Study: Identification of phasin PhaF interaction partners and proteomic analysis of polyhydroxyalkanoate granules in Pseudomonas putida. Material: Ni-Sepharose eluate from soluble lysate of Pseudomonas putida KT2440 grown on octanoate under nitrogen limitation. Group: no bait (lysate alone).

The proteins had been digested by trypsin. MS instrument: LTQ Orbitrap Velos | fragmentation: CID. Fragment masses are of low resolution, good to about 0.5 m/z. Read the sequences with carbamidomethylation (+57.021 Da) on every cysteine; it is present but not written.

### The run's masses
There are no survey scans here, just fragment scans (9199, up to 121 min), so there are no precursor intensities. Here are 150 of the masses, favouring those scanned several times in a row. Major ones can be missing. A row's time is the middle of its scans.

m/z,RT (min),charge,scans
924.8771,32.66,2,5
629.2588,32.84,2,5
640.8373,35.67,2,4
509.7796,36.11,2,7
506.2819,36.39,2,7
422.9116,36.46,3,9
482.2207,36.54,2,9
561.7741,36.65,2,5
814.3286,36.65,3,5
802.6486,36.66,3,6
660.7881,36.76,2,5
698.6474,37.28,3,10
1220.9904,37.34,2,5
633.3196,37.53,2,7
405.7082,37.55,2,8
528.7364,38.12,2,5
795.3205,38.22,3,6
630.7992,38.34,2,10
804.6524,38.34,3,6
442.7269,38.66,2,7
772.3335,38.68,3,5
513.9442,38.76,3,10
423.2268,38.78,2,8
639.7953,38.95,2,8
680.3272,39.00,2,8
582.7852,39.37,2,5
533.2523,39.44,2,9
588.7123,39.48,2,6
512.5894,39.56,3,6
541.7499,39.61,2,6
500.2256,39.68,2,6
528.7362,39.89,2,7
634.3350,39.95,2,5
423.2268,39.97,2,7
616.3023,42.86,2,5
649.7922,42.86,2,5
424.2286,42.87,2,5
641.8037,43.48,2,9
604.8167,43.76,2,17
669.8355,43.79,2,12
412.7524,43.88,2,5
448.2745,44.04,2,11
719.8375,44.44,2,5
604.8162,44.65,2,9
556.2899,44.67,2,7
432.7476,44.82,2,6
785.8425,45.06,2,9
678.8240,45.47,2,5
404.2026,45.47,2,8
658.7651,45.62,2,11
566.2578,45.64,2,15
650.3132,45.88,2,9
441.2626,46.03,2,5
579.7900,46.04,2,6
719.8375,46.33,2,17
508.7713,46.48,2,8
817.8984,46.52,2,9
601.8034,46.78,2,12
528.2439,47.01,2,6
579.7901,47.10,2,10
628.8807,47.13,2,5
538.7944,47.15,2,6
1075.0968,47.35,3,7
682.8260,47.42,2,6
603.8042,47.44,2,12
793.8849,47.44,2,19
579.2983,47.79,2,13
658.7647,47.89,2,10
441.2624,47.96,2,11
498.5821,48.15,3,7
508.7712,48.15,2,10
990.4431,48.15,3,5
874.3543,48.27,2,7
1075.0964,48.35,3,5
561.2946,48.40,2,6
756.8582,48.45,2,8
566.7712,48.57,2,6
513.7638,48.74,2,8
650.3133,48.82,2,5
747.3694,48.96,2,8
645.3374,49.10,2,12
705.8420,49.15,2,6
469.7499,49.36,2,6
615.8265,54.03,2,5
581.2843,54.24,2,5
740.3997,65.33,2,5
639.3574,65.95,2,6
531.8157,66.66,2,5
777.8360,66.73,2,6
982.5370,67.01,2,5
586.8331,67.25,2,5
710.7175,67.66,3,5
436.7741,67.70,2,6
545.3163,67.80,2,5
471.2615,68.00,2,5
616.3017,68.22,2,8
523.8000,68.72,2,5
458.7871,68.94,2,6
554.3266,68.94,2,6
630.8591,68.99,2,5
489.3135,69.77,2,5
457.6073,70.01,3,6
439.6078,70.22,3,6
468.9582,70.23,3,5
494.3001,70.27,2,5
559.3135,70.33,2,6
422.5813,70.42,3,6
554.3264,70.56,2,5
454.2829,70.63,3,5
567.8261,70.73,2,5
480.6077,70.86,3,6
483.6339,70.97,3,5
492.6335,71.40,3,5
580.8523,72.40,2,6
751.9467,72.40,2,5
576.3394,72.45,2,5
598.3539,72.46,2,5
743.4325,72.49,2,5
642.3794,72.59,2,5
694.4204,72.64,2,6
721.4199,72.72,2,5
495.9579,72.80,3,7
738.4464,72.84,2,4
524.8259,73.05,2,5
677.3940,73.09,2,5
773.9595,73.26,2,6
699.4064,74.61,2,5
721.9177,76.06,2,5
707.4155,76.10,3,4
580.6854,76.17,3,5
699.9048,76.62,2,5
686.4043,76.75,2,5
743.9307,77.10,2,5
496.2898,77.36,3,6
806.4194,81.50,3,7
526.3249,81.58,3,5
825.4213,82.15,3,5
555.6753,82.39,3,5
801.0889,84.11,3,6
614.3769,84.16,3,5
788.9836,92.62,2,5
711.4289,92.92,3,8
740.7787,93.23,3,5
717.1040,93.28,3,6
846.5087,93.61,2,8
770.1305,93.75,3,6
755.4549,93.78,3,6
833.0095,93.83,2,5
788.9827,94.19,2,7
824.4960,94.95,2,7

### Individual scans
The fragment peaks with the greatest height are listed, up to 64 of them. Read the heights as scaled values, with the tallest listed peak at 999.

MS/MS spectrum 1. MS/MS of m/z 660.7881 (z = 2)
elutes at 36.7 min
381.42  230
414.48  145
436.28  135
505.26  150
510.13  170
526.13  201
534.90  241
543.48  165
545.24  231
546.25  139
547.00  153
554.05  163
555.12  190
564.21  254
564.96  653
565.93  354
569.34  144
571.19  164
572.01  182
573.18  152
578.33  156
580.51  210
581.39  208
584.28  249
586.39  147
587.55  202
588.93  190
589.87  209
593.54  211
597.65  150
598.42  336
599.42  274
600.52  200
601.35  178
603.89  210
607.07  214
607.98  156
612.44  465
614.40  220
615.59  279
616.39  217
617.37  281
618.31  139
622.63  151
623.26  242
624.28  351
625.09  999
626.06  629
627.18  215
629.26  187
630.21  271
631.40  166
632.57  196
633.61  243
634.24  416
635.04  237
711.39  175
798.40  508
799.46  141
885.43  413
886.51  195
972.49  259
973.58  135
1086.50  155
Peaks accounted for: 624.28: y5, 711.39: y6, 798.40: y7, 885.43: y8, 972.49: y9, 1086.50: y10, 436.28: b4, 505.26: b5-H2O, 799.46: y7 isotope, 886.51: y8 isotope, 973.58: y9 isotope
Leading candidate: FSNSSSSNEFSK, 99%
Source protein: Filaggrin-2 (FLG2, Q5D862, Homo sapiens), a common contaminant

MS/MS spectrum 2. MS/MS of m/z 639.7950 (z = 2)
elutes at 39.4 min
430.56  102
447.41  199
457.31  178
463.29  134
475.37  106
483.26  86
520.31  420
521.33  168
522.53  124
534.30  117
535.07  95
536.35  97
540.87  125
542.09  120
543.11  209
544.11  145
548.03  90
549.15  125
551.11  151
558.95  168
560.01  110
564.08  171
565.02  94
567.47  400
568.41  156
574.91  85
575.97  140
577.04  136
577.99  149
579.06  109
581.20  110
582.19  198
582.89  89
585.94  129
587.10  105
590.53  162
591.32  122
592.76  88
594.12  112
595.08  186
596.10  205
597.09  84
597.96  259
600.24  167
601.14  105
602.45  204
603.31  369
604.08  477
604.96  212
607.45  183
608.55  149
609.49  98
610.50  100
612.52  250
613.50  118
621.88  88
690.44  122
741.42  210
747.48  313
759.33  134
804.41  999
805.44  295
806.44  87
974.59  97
Peaks accounted for: 463.29: y5, 520.31: y6, 690.44: y8, 747.48: y9, 804.41: y10, 974.59: y12, 475.37: b5, 759.33: b9, 457.31: b5-H2O, 741.42: b9-H2O, 521.33: y6 isotope, 805.44: y10 isotope
Leading candidate: GSCGIGGGIGGGSSR, 99%
Source protein: Keratin, type I cytoskeletal 14 (KRT14, P02533, Homo sapiens) (or a close relative), a common contaminant

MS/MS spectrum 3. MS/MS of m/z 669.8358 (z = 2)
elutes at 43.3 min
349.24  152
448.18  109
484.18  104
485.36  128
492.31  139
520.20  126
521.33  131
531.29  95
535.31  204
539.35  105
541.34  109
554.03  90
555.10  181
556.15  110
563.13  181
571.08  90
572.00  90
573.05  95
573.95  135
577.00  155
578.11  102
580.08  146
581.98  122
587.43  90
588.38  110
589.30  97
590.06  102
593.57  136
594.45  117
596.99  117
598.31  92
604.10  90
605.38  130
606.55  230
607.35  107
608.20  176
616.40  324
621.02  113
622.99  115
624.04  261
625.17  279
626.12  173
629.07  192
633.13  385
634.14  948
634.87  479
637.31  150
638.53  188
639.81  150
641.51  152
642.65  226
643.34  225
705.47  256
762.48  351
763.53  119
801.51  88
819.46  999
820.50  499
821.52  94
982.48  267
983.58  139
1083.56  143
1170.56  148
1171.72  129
Peaks accounted for: 349.24: y3, 448.18: y4, 535.31: y5, 705.47: y7, 762.48: y8, 819.46: y9, 982.48: y10, 1083.56: y11, 1170.56: y12, 520.20: b5, 616.40: b7-H2O, 492.31: a5, 634.14: y13++ or b7, 763.53: y8 isotope, 820.50: y9 isotope, 983.58: y10 isotope, 1171.72: y12 isotope
Leading candidate: APSTYGGGLSVSSR, 99%
Source protein: Keratin, type I cytoskeletal 16 (KRT16, P08779, Homo sapiens) (or a close relative), a common contaminant

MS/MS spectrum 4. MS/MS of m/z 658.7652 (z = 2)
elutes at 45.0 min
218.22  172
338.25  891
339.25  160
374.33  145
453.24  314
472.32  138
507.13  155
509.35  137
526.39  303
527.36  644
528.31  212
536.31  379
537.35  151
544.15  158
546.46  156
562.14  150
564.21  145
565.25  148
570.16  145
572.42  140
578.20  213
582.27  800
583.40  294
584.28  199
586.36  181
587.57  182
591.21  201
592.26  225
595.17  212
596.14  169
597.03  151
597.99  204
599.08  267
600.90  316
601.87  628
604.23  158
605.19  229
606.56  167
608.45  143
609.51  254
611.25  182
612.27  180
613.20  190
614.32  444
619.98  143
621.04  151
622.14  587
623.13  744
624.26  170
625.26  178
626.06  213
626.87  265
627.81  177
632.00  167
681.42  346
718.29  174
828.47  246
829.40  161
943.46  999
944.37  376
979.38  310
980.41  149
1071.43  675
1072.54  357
Peaks accounted for: 338.25: y2, 453.24: y3, 582.27: y4, 681.42: y5, 828.47: y6, 943.46: y7, 1071.43: y8, 536.31: y8++, 601.87: y9++, 374.33: b3, 979.38: b8, 565.25: y4-NH3, 718.29: b6-NH3, 218.22: a2, 472.32: y7++ or b4-NH3, 583.40: y4 isotope, 829.40: y6 isotope, 944.37: y7 isotope, 980.41: b8 isotope, 1072.54: y8 isotope
Leading candidate: NMQDM[Oxidation]VEDYR, 99%
Source protein: Keratin, type II cytoskeletal 1 (KRT1, P04264, Homo sapiens) (or a close relative), a common contaminant

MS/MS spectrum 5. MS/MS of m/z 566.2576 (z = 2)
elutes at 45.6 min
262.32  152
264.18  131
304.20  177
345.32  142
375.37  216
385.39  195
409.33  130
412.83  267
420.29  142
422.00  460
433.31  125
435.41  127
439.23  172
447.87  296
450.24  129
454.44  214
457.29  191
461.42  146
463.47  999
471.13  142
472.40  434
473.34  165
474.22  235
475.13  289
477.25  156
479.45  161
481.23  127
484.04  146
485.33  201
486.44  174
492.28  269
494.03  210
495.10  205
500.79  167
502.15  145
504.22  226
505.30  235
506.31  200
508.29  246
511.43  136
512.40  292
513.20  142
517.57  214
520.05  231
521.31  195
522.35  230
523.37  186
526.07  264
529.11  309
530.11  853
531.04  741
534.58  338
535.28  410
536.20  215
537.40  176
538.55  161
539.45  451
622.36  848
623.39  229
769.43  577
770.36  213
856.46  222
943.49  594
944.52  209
Peaks accounted for: 262.32: y2, 375.37: y3, 535.28: y4, 622.36: y5, 769.43: y6, 385.39: y6++, 856.46: y7, 943.49: y8, 472.40: y8++, 345.32: b4-H2O, 492.28: b5-H2O, 623.39: y5 isotope, 770.36: y6 isotope, 944.52: y8 isotope
Leading candidate: STSSFSCLSR, 99%
Source protein: Keratin, type II cytoskeletal 2 epidermal (KRT2, P35908, Homo sapiens) (or a close relative), a common contaminant

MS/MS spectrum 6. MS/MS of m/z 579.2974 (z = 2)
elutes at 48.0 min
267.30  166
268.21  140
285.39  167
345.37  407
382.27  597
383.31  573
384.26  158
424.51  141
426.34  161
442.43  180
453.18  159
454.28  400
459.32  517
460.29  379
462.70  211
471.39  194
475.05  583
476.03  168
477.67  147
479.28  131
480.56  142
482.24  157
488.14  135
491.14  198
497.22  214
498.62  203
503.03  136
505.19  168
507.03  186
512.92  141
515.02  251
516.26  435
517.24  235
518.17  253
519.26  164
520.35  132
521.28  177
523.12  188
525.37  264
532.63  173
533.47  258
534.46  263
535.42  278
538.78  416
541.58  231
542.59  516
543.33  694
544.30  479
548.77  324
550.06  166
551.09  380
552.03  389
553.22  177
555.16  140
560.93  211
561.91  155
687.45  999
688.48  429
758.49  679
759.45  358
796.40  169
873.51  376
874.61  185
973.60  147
Peaks accounted for: 345.37: y3, 459.32: y4, 687.45: y6, 758.49: y7, 873.51: y8, 471.39: b5, 267.30: b3-H2O, 382.27: b4-H2O, 453.18: b5-H2O, 454.28: b5-NH3, 796.40: b8-NH3, 688.48: y6 isotope, 759.45: y7 isotope, 874.61: y8 isotope
Leading candidate: QGVDADINGLR, 99%
Source protein: Keratin, type I cytoskeletal 9 (KRT9, P35527, Homo sapiens) (or a close relative), a common contaminant

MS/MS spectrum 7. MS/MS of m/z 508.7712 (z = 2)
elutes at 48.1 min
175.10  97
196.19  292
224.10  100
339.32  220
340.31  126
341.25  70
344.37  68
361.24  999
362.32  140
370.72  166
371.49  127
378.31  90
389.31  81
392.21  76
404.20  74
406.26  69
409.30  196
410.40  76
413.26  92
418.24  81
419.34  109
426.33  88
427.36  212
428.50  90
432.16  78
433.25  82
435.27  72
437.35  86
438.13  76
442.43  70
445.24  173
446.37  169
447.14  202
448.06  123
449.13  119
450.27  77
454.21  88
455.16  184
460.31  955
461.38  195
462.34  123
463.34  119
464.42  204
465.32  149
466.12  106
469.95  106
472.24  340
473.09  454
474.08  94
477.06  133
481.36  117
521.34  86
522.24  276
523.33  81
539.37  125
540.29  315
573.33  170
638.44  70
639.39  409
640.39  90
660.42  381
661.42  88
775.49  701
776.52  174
Peaks accounted for: 175.10: y1, 361.24: y3, 460.31: y4, 573.33: y5, 660.42: y6, 775.49: y7, 442.43: y4-H2O, 224.10: b2-H2O, 426.33: b4-H2O, 539.37: b5-H2O, 540.29: b5-NH3, 638.44: b6-H2O, 639.39: b6-NH3, 362.32: y3 isotope, 461.38: y4 isotope, 640.39: b6-NH3 isotope, 661.42: y6 isotope, 776.52: y7 isotope
Leading candidate: QLDSIVGER, 99%
Source protein: Keratin, type II cytoskeletal 5 (KRT5, P13647, Homo sapiens) (or a close relative), a common contaminant

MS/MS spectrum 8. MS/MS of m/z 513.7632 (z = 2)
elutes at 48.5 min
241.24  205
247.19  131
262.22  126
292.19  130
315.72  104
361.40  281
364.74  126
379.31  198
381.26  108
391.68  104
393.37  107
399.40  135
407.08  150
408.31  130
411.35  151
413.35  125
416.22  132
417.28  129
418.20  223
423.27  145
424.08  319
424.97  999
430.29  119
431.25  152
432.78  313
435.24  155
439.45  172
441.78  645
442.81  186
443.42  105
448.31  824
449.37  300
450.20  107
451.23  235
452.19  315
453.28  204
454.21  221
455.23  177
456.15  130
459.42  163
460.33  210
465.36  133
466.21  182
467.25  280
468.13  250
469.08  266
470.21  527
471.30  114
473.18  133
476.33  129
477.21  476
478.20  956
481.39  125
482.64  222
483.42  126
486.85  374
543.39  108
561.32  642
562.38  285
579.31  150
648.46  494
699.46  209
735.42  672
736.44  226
Peaks accounted for: 262.22: y2, 448.31: y4, 561.32: y5, 648.46: y6, 735.42: y7, 441.78: y8++, 470.21: y9++, 292.19: b3, 379.31: b4, 466.21: b5, 579.31: b6, 430.29: y4-H2O, 431.25: y4-NH3, 543.39: y5-H2O, 449.37: y4 isotope, 562.38: y5 isotope, 736.44: y7 isotope
Leading candidate: SGFSSISVSR, 99%
Source protein: Keratin, type II cytoskeletal 6B (KRT6B, P04259, Homo sapiens) (or a close relative), a common contaminant

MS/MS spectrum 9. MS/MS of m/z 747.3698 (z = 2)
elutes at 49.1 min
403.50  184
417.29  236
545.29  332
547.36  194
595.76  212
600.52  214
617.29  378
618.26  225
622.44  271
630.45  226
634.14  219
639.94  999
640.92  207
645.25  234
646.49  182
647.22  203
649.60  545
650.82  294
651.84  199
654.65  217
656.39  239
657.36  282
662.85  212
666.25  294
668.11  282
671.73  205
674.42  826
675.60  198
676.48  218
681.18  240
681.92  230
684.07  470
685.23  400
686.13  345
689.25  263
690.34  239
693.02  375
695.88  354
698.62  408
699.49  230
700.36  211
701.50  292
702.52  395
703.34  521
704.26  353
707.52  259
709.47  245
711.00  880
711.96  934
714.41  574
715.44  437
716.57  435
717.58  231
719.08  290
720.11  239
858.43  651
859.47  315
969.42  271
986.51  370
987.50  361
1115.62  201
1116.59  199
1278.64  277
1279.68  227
Peaks accounted for: 417.29: y3, 545.29: y4, 674.42: y5, 858.43: y7, 986.51: y8, 1115.62: y9, 1278.64: y10, 639.94: y10++, 656.39: y5-H2O, 657.36: y5-NH3, 969.42: y8-NH3, 675.60: y5 isotope, 859.47: y7 isotope, 1279.68: y10 isotope
Leading candidate: SQYEQLAEQNRK, 98%
Source protein: Keratin, type I cytoskeletal 10 (KRT10, P13645, Homo sapiens) (or a close relative), a common contaminant

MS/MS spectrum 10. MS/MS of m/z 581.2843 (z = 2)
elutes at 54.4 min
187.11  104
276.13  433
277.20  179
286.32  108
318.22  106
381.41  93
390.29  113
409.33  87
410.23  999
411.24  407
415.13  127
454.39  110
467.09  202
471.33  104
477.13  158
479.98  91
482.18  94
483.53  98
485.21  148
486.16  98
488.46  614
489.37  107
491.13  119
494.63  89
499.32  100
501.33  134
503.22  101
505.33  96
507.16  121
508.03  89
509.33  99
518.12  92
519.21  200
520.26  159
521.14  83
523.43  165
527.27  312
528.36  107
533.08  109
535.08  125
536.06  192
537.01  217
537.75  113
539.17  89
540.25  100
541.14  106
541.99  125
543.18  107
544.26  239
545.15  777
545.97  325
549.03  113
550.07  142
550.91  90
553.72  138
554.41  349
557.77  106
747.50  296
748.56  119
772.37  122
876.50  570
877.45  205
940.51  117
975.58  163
Peaks accounted for: 390.29: y4, 519.21: y5, 747.50: y7, 876.50: y8, 975.58: y9, 488.46: y9++, 187.11: b2, 415.13: b4, 772.37: b7, 501.33: y5-H2O, 940.51: b9-H2O, 286.32: b3 or y3-NH3, 748.56: y7 isotope, 877.45: y8 isotope
Leading candidate: DAVEDLESVGK, 99%
Source protein: Dermcidin (DCD, P81605, Homo sapiens), a common contaminant

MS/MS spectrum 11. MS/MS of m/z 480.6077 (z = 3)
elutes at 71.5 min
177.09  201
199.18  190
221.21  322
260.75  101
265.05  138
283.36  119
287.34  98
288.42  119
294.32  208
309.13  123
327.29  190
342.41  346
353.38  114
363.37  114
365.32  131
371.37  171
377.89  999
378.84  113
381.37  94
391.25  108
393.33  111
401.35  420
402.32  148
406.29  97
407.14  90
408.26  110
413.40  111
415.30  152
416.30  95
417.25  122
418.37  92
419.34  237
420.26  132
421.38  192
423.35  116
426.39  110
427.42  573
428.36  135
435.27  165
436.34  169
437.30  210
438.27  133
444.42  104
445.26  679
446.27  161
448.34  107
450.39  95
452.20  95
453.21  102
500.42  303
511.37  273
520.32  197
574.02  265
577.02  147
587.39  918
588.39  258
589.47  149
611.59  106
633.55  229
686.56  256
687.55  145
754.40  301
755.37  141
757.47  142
Peaks accounted for: 401.35: y3, 500.42: y4, 587.39: y5, 686.56: y6, 757.47: y7, 574.02: y10++, 391.25: b3, 260.75: b4++, 342.41: b5++, 754.40: b6, 377.89: b6++, 427.42: b7++, 577.02: b10++, 294.32: b2 or y5++, 520.32: b4 or b9++, 633.55: b11++ or y11-H2O++, 402.32: y3 isotope, 588.39: y5 isotope, 687.55: y6 isotope, 755.37: b6 isotope
Leading candidate: RHPEYAVSVLLR, 99%
Source protein: Albumin (ALB, P02769, Bos taurus), a common contaminant

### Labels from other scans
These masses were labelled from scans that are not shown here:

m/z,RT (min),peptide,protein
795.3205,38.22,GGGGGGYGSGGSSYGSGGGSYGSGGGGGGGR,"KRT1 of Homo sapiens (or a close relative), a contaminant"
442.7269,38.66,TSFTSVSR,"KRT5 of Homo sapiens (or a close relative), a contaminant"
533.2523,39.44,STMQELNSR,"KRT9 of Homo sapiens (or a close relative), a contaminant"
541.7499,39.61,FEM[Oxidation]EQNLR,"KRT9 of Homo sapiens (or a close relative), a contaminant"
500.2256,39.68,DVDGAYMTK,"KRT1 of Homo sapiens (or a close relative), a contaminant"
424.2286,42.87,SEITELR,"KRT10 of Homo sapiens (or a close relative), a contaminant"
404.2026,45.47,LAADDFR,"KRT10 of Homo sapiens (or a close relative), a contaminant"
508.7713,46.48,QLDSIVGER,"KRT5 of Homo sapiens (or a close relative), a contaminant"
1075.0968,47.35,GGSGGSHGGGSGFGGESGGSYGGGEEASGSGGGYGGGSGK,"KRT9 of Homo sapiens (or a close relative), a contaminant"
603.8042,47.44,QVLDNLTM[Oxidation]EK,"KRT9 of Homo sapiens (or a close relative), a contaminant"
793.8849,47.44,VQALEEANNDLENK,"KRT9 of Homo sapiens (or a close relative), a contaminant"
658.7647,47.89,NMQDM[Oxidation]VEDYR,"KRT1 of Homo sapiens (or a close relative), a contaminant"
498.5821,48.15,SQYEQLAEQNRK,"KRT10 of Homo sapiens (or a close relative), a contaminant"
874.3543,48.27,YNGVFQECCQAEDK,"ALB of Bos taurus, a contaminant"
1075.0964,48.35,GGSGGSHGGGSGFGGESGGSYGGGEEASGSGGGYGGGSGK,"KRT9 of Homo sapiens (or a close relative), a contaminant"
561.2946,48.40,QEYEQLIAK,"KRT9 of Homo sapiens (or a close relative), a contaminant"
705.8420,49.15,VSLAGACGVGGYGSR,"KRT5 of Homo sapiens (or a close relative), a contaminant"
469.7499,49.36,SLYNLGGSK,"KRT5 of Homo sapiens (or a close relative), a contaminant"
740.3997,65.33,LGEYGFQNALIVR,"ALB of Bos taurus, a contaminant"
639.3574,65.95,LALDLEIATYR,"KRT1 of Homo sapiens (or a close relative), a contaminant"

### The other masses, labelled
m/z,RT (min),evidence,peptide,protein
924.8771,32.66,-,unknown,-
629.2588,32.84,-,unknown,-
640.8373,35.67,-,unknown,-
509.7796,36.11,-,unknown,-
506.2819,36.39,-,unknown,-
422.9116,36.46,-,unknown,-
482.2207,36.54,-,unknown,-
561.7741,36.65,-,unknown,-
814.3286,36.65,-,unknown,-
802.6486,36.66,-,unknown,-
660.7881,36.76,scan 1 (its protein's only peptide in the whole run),FSNSSSSNEFSK,"FLG2 of Homo sapiens, a contaminant (rests on one peptide)"
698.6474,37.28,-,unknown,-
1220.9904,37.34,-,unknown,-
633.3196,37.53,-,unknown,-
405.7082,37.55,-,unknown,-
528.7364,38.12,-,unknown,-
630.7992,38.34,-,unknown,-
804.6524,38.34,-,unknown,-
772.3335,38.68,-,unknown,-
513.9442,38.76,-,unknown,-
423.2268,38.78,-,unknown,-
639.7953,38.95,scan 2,GSCGIGGGIGGGSSR,"KRT14 of Homo sapiens (or a close relative), a contaminant"
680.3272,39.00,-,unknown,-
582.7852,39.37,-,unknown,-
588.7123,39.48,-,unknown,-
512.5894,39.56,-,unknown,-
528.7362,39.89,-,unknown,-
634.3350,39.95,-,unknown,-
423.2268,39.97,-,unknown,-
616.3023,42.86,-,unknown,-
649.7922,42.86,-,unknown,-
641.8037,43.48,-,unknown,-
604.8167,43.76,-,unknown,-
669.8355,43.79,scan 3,APSTYGGGLSVSSR,"KRT16 of Homo sapiens (or a close relative), a contaminant"
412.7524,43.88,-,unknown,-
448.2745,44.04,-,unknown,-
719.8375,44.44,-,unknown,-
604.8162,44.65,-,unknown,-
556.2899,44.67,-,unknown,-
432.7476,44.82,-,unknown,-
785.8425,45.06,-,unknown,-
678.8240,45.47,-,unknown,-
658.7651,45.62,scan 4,NMQDM[Oxidation]VEDYR,"KRT1 of Homo sapiens (or a close relative), a contaminant"
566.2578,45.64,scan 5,STSSFSCLSR,"KRT2 of Homo sapiens (or a close relative), a contaminant"
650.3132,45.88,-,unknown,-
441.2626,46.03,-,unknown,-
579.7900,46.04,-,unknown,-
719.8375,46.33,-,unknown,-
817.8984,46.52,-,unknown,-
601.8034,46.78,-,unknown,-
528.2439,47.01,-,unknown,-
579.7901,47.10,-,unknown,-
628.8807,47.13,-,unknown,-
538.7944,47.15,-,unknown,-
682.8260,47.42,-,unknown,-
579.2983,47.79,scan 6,QGVDADINGLR,"KRT9 of Homo sapiens (or a close relative), a contaminant"
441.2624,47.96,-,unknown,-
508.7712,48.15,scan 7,QLDSIVGER,"KRT5 of Homo sapiens (or a close relative), a contaminant"
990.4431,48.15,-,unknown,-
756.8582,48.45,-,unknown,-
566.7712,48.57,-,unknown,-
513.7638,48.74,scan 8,SGFSSISVSR,"KRT6B of Homo sapiens (or a close relative), a contaminant"
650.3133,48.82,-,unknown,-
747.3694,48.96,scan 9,SQYEQLAEQNRK,"KRT10 of Homo sapiens (or a close relative), a contaminant"
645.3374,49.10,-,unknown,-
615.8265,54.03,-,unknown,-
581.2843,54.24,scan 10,DAVEDLESVGK,"DCD of Homo sapiens, a contaminant"
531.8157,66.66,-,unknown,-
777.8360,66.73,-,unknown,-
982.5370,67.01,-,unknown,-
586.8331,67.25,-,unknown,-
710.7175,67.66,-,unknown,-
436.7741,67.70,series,"likely a PEG-type polymer or detergent, one of a series with steps of C2H4O",-
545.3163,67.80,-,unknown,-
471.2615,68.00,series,"likely a PEG-type polymer or detergent, one of a series with steps of C2H4O",-
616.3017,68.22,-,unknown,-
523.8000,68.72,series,"likely a PEG-type polymer or detergent, one of a series with steps of C2H4O",-
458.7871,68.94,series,"likely a PEG-type polymer or detergent, one of a series with steps of C2H4O",-
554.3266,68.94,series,"likely a PEG-type polymer or detergent, one of a series with steps of C2H4O",-
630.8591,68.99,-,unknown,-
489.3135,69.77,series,"likely a PEG-type polymer or detergent, one of a series with steps of C2H4O",-
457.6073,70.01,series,"likely a PEG-type polymer or detergent, one of a series with steps of C2H4O",-
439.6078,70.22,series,"likely a PEG-type polymer or detergent, one of a series with steps of C2H4O",-
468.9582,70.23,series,"likely a PEG-type polymer or detergent, one of a series with steps of C2H4O",-
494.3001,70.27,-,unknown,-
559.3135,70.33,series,"likely a PEG-type polymer or detergent, one of a series with steps of C2H4O",-
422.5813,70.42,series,"likely a PEG-type polymer or detergent, one of a series with steps of C2H4O",-
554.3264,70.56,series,"likely a PEG-type polymer or detergent, one of a series with steps of C2H4O",-
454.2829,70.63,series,"likely a PEG-type polymer or detergent, one of a series with steps of C2H4O",-
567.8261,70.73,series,"likely a PEG-type polymer or detergent, one of a series with steps of C2H4O",-
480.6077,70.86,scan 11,RHPEYAVSVLLR,"ALB of Bos taurus, a contaminant"
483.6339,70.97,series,"likely a PEG-type polymer or detergent, one of a series with steps of C2H4O",-
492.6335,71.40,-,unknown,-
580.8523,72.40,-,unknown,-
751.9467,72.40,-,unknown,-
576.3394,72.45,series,"likely a PEG-type polymer or detergent, one of a series with steps of C2H4O",-
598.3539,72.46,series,"likely a PEG-type polymer or detergent, one of a series with steps of C2H4O",-
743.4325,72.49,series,"likely a PEG-type polymer or detergent, one of a series with steps of C2H4O",-
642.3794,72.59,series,"likely a PEG-type polymer or detergent, one of a series with steps of C2H4O",-
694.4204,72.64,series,"likely a PEG-type polymer or detergent, one of a series with steps of C2H4O",-
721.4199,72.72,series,"likely a PEG-type polymer or detergent, one of a series with steps of C2H4O",-
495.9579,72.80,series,"likely a PEG-type polymer or detergent, one of a series with steps of C2H4O",-
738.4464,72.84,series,"likely a PEG-type polymer or detergent, one of a series with steps of C2H4O",-
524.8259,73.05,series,"likely a PEG-type polymer or detergent, one of a series with steps of C2H4O",-
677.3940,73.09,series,"likely a PEG-type polymer or detergent, one of a series with steps of C2H4O",-
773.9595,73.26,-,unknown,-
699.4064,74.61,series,"likely a PEG-type polymer or detergent, one of a series with steps of C2H4O",-
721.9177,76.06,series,"likely a PEG-type polymer or detergent, one of a series with steps of C2H4O",-
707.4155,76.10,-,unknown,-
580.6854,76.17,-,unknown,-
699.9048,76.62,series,"likely a PEG-type polymer or detergent, one of a series with steps of C2H4O",-
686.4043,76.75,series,"likely a PEG-type polymer or detergent, one of a series with steps of C2H4O",-
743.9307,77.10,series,"likely a PEG-type polymer or detergent, one of a series with steps of C2H4O",-
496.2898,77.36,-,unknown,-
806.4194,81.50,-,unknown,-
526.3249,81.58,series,"likely a PEG-type polymer or detergent, one of a series with steps of C2H4O",-
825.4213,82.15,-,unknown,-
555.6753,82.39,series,"likely a PEG-type polymer or detergent, one of a series with steps of C2H4O",-
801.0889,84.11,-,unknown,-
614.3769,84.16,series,"likely a PEG-type polymer or detergent, one of a series with steps of C2H4O",-
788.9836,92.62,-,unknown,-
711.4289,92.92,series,"likely a PEG-type polymer or detergent, one of a series with steps of C2H4O",-
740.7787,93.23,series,"likely a PEG-type polymer or detergent, one of a series with steps of C2H4O",-
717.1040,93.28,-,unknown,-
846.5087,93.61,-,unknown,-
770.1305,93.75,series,"likely a PEG-type polymer or detergent, one of a series with steps of C2H4O",-
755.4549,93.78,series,"likely a PEG-type polymer or detergent, one of a series with steps of C2H4O",-
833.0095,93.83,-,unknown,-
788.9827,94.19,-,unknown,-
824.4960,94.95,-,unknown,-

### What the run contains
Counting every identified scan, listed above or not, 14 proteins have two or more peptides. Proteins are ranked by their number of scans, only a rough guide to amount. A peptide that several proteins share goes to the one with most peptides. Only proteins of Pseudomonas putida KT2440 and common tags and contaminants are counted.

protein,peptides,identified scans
"Keratin, type II cytoskeletal 1 (KRT1, P04264, Homo sapiens), a common contaminant",29,183
"Keratin, type I cytoskeletal 9 (KRT9, P35527, Homo sapiens), a common contaminant",20,154
"Keratin, type I cytoskeletal 10 (KRT10, P13645, Homo sapiens), a common contaminant",24,138
"Albumin (ALB, P02769, Bos taurus), a common contaminant",22,92
"Keratin, type II cytoskeletal 2 epidermal (KRT2, P35908, Homo sapiens), a common contaminant",25,89
"Keratin, type II cytoskeletal 5 (KRT5, P13647, Homo sapiens), a common contaminant",14,53
"Trypsin (P00761, Sus scrofa), a common contaminant",4,45
"Keratin, type I cytoskeletal 14 (KRT14, P02533, Homo sapiens), a common contaminant",8,31
"Keratin, type II cytoskeletal 6A (KRT6A, P02538, Homo sapiens), a common contaminant",3,17
"Keratin, type I cytoskeletal 16 (KRT16, P08779, Homo sapiens), a common contaminant",3,17
"Keratin, type II cytoskeletal 6B (KRT6B, P04259, Homo sapiens), a common contaminant",2,10
"Dermcidin (DCD, P81605, Homo sapiens), a common contaminant",2,10
"Polyhydroxyalkanoate granule-associated protein GA2 (PP_5007, Q88D21)",4,8
"Hornerin (HRNR, Q86YZ3, Homo sapiens), a common contaminant",4,6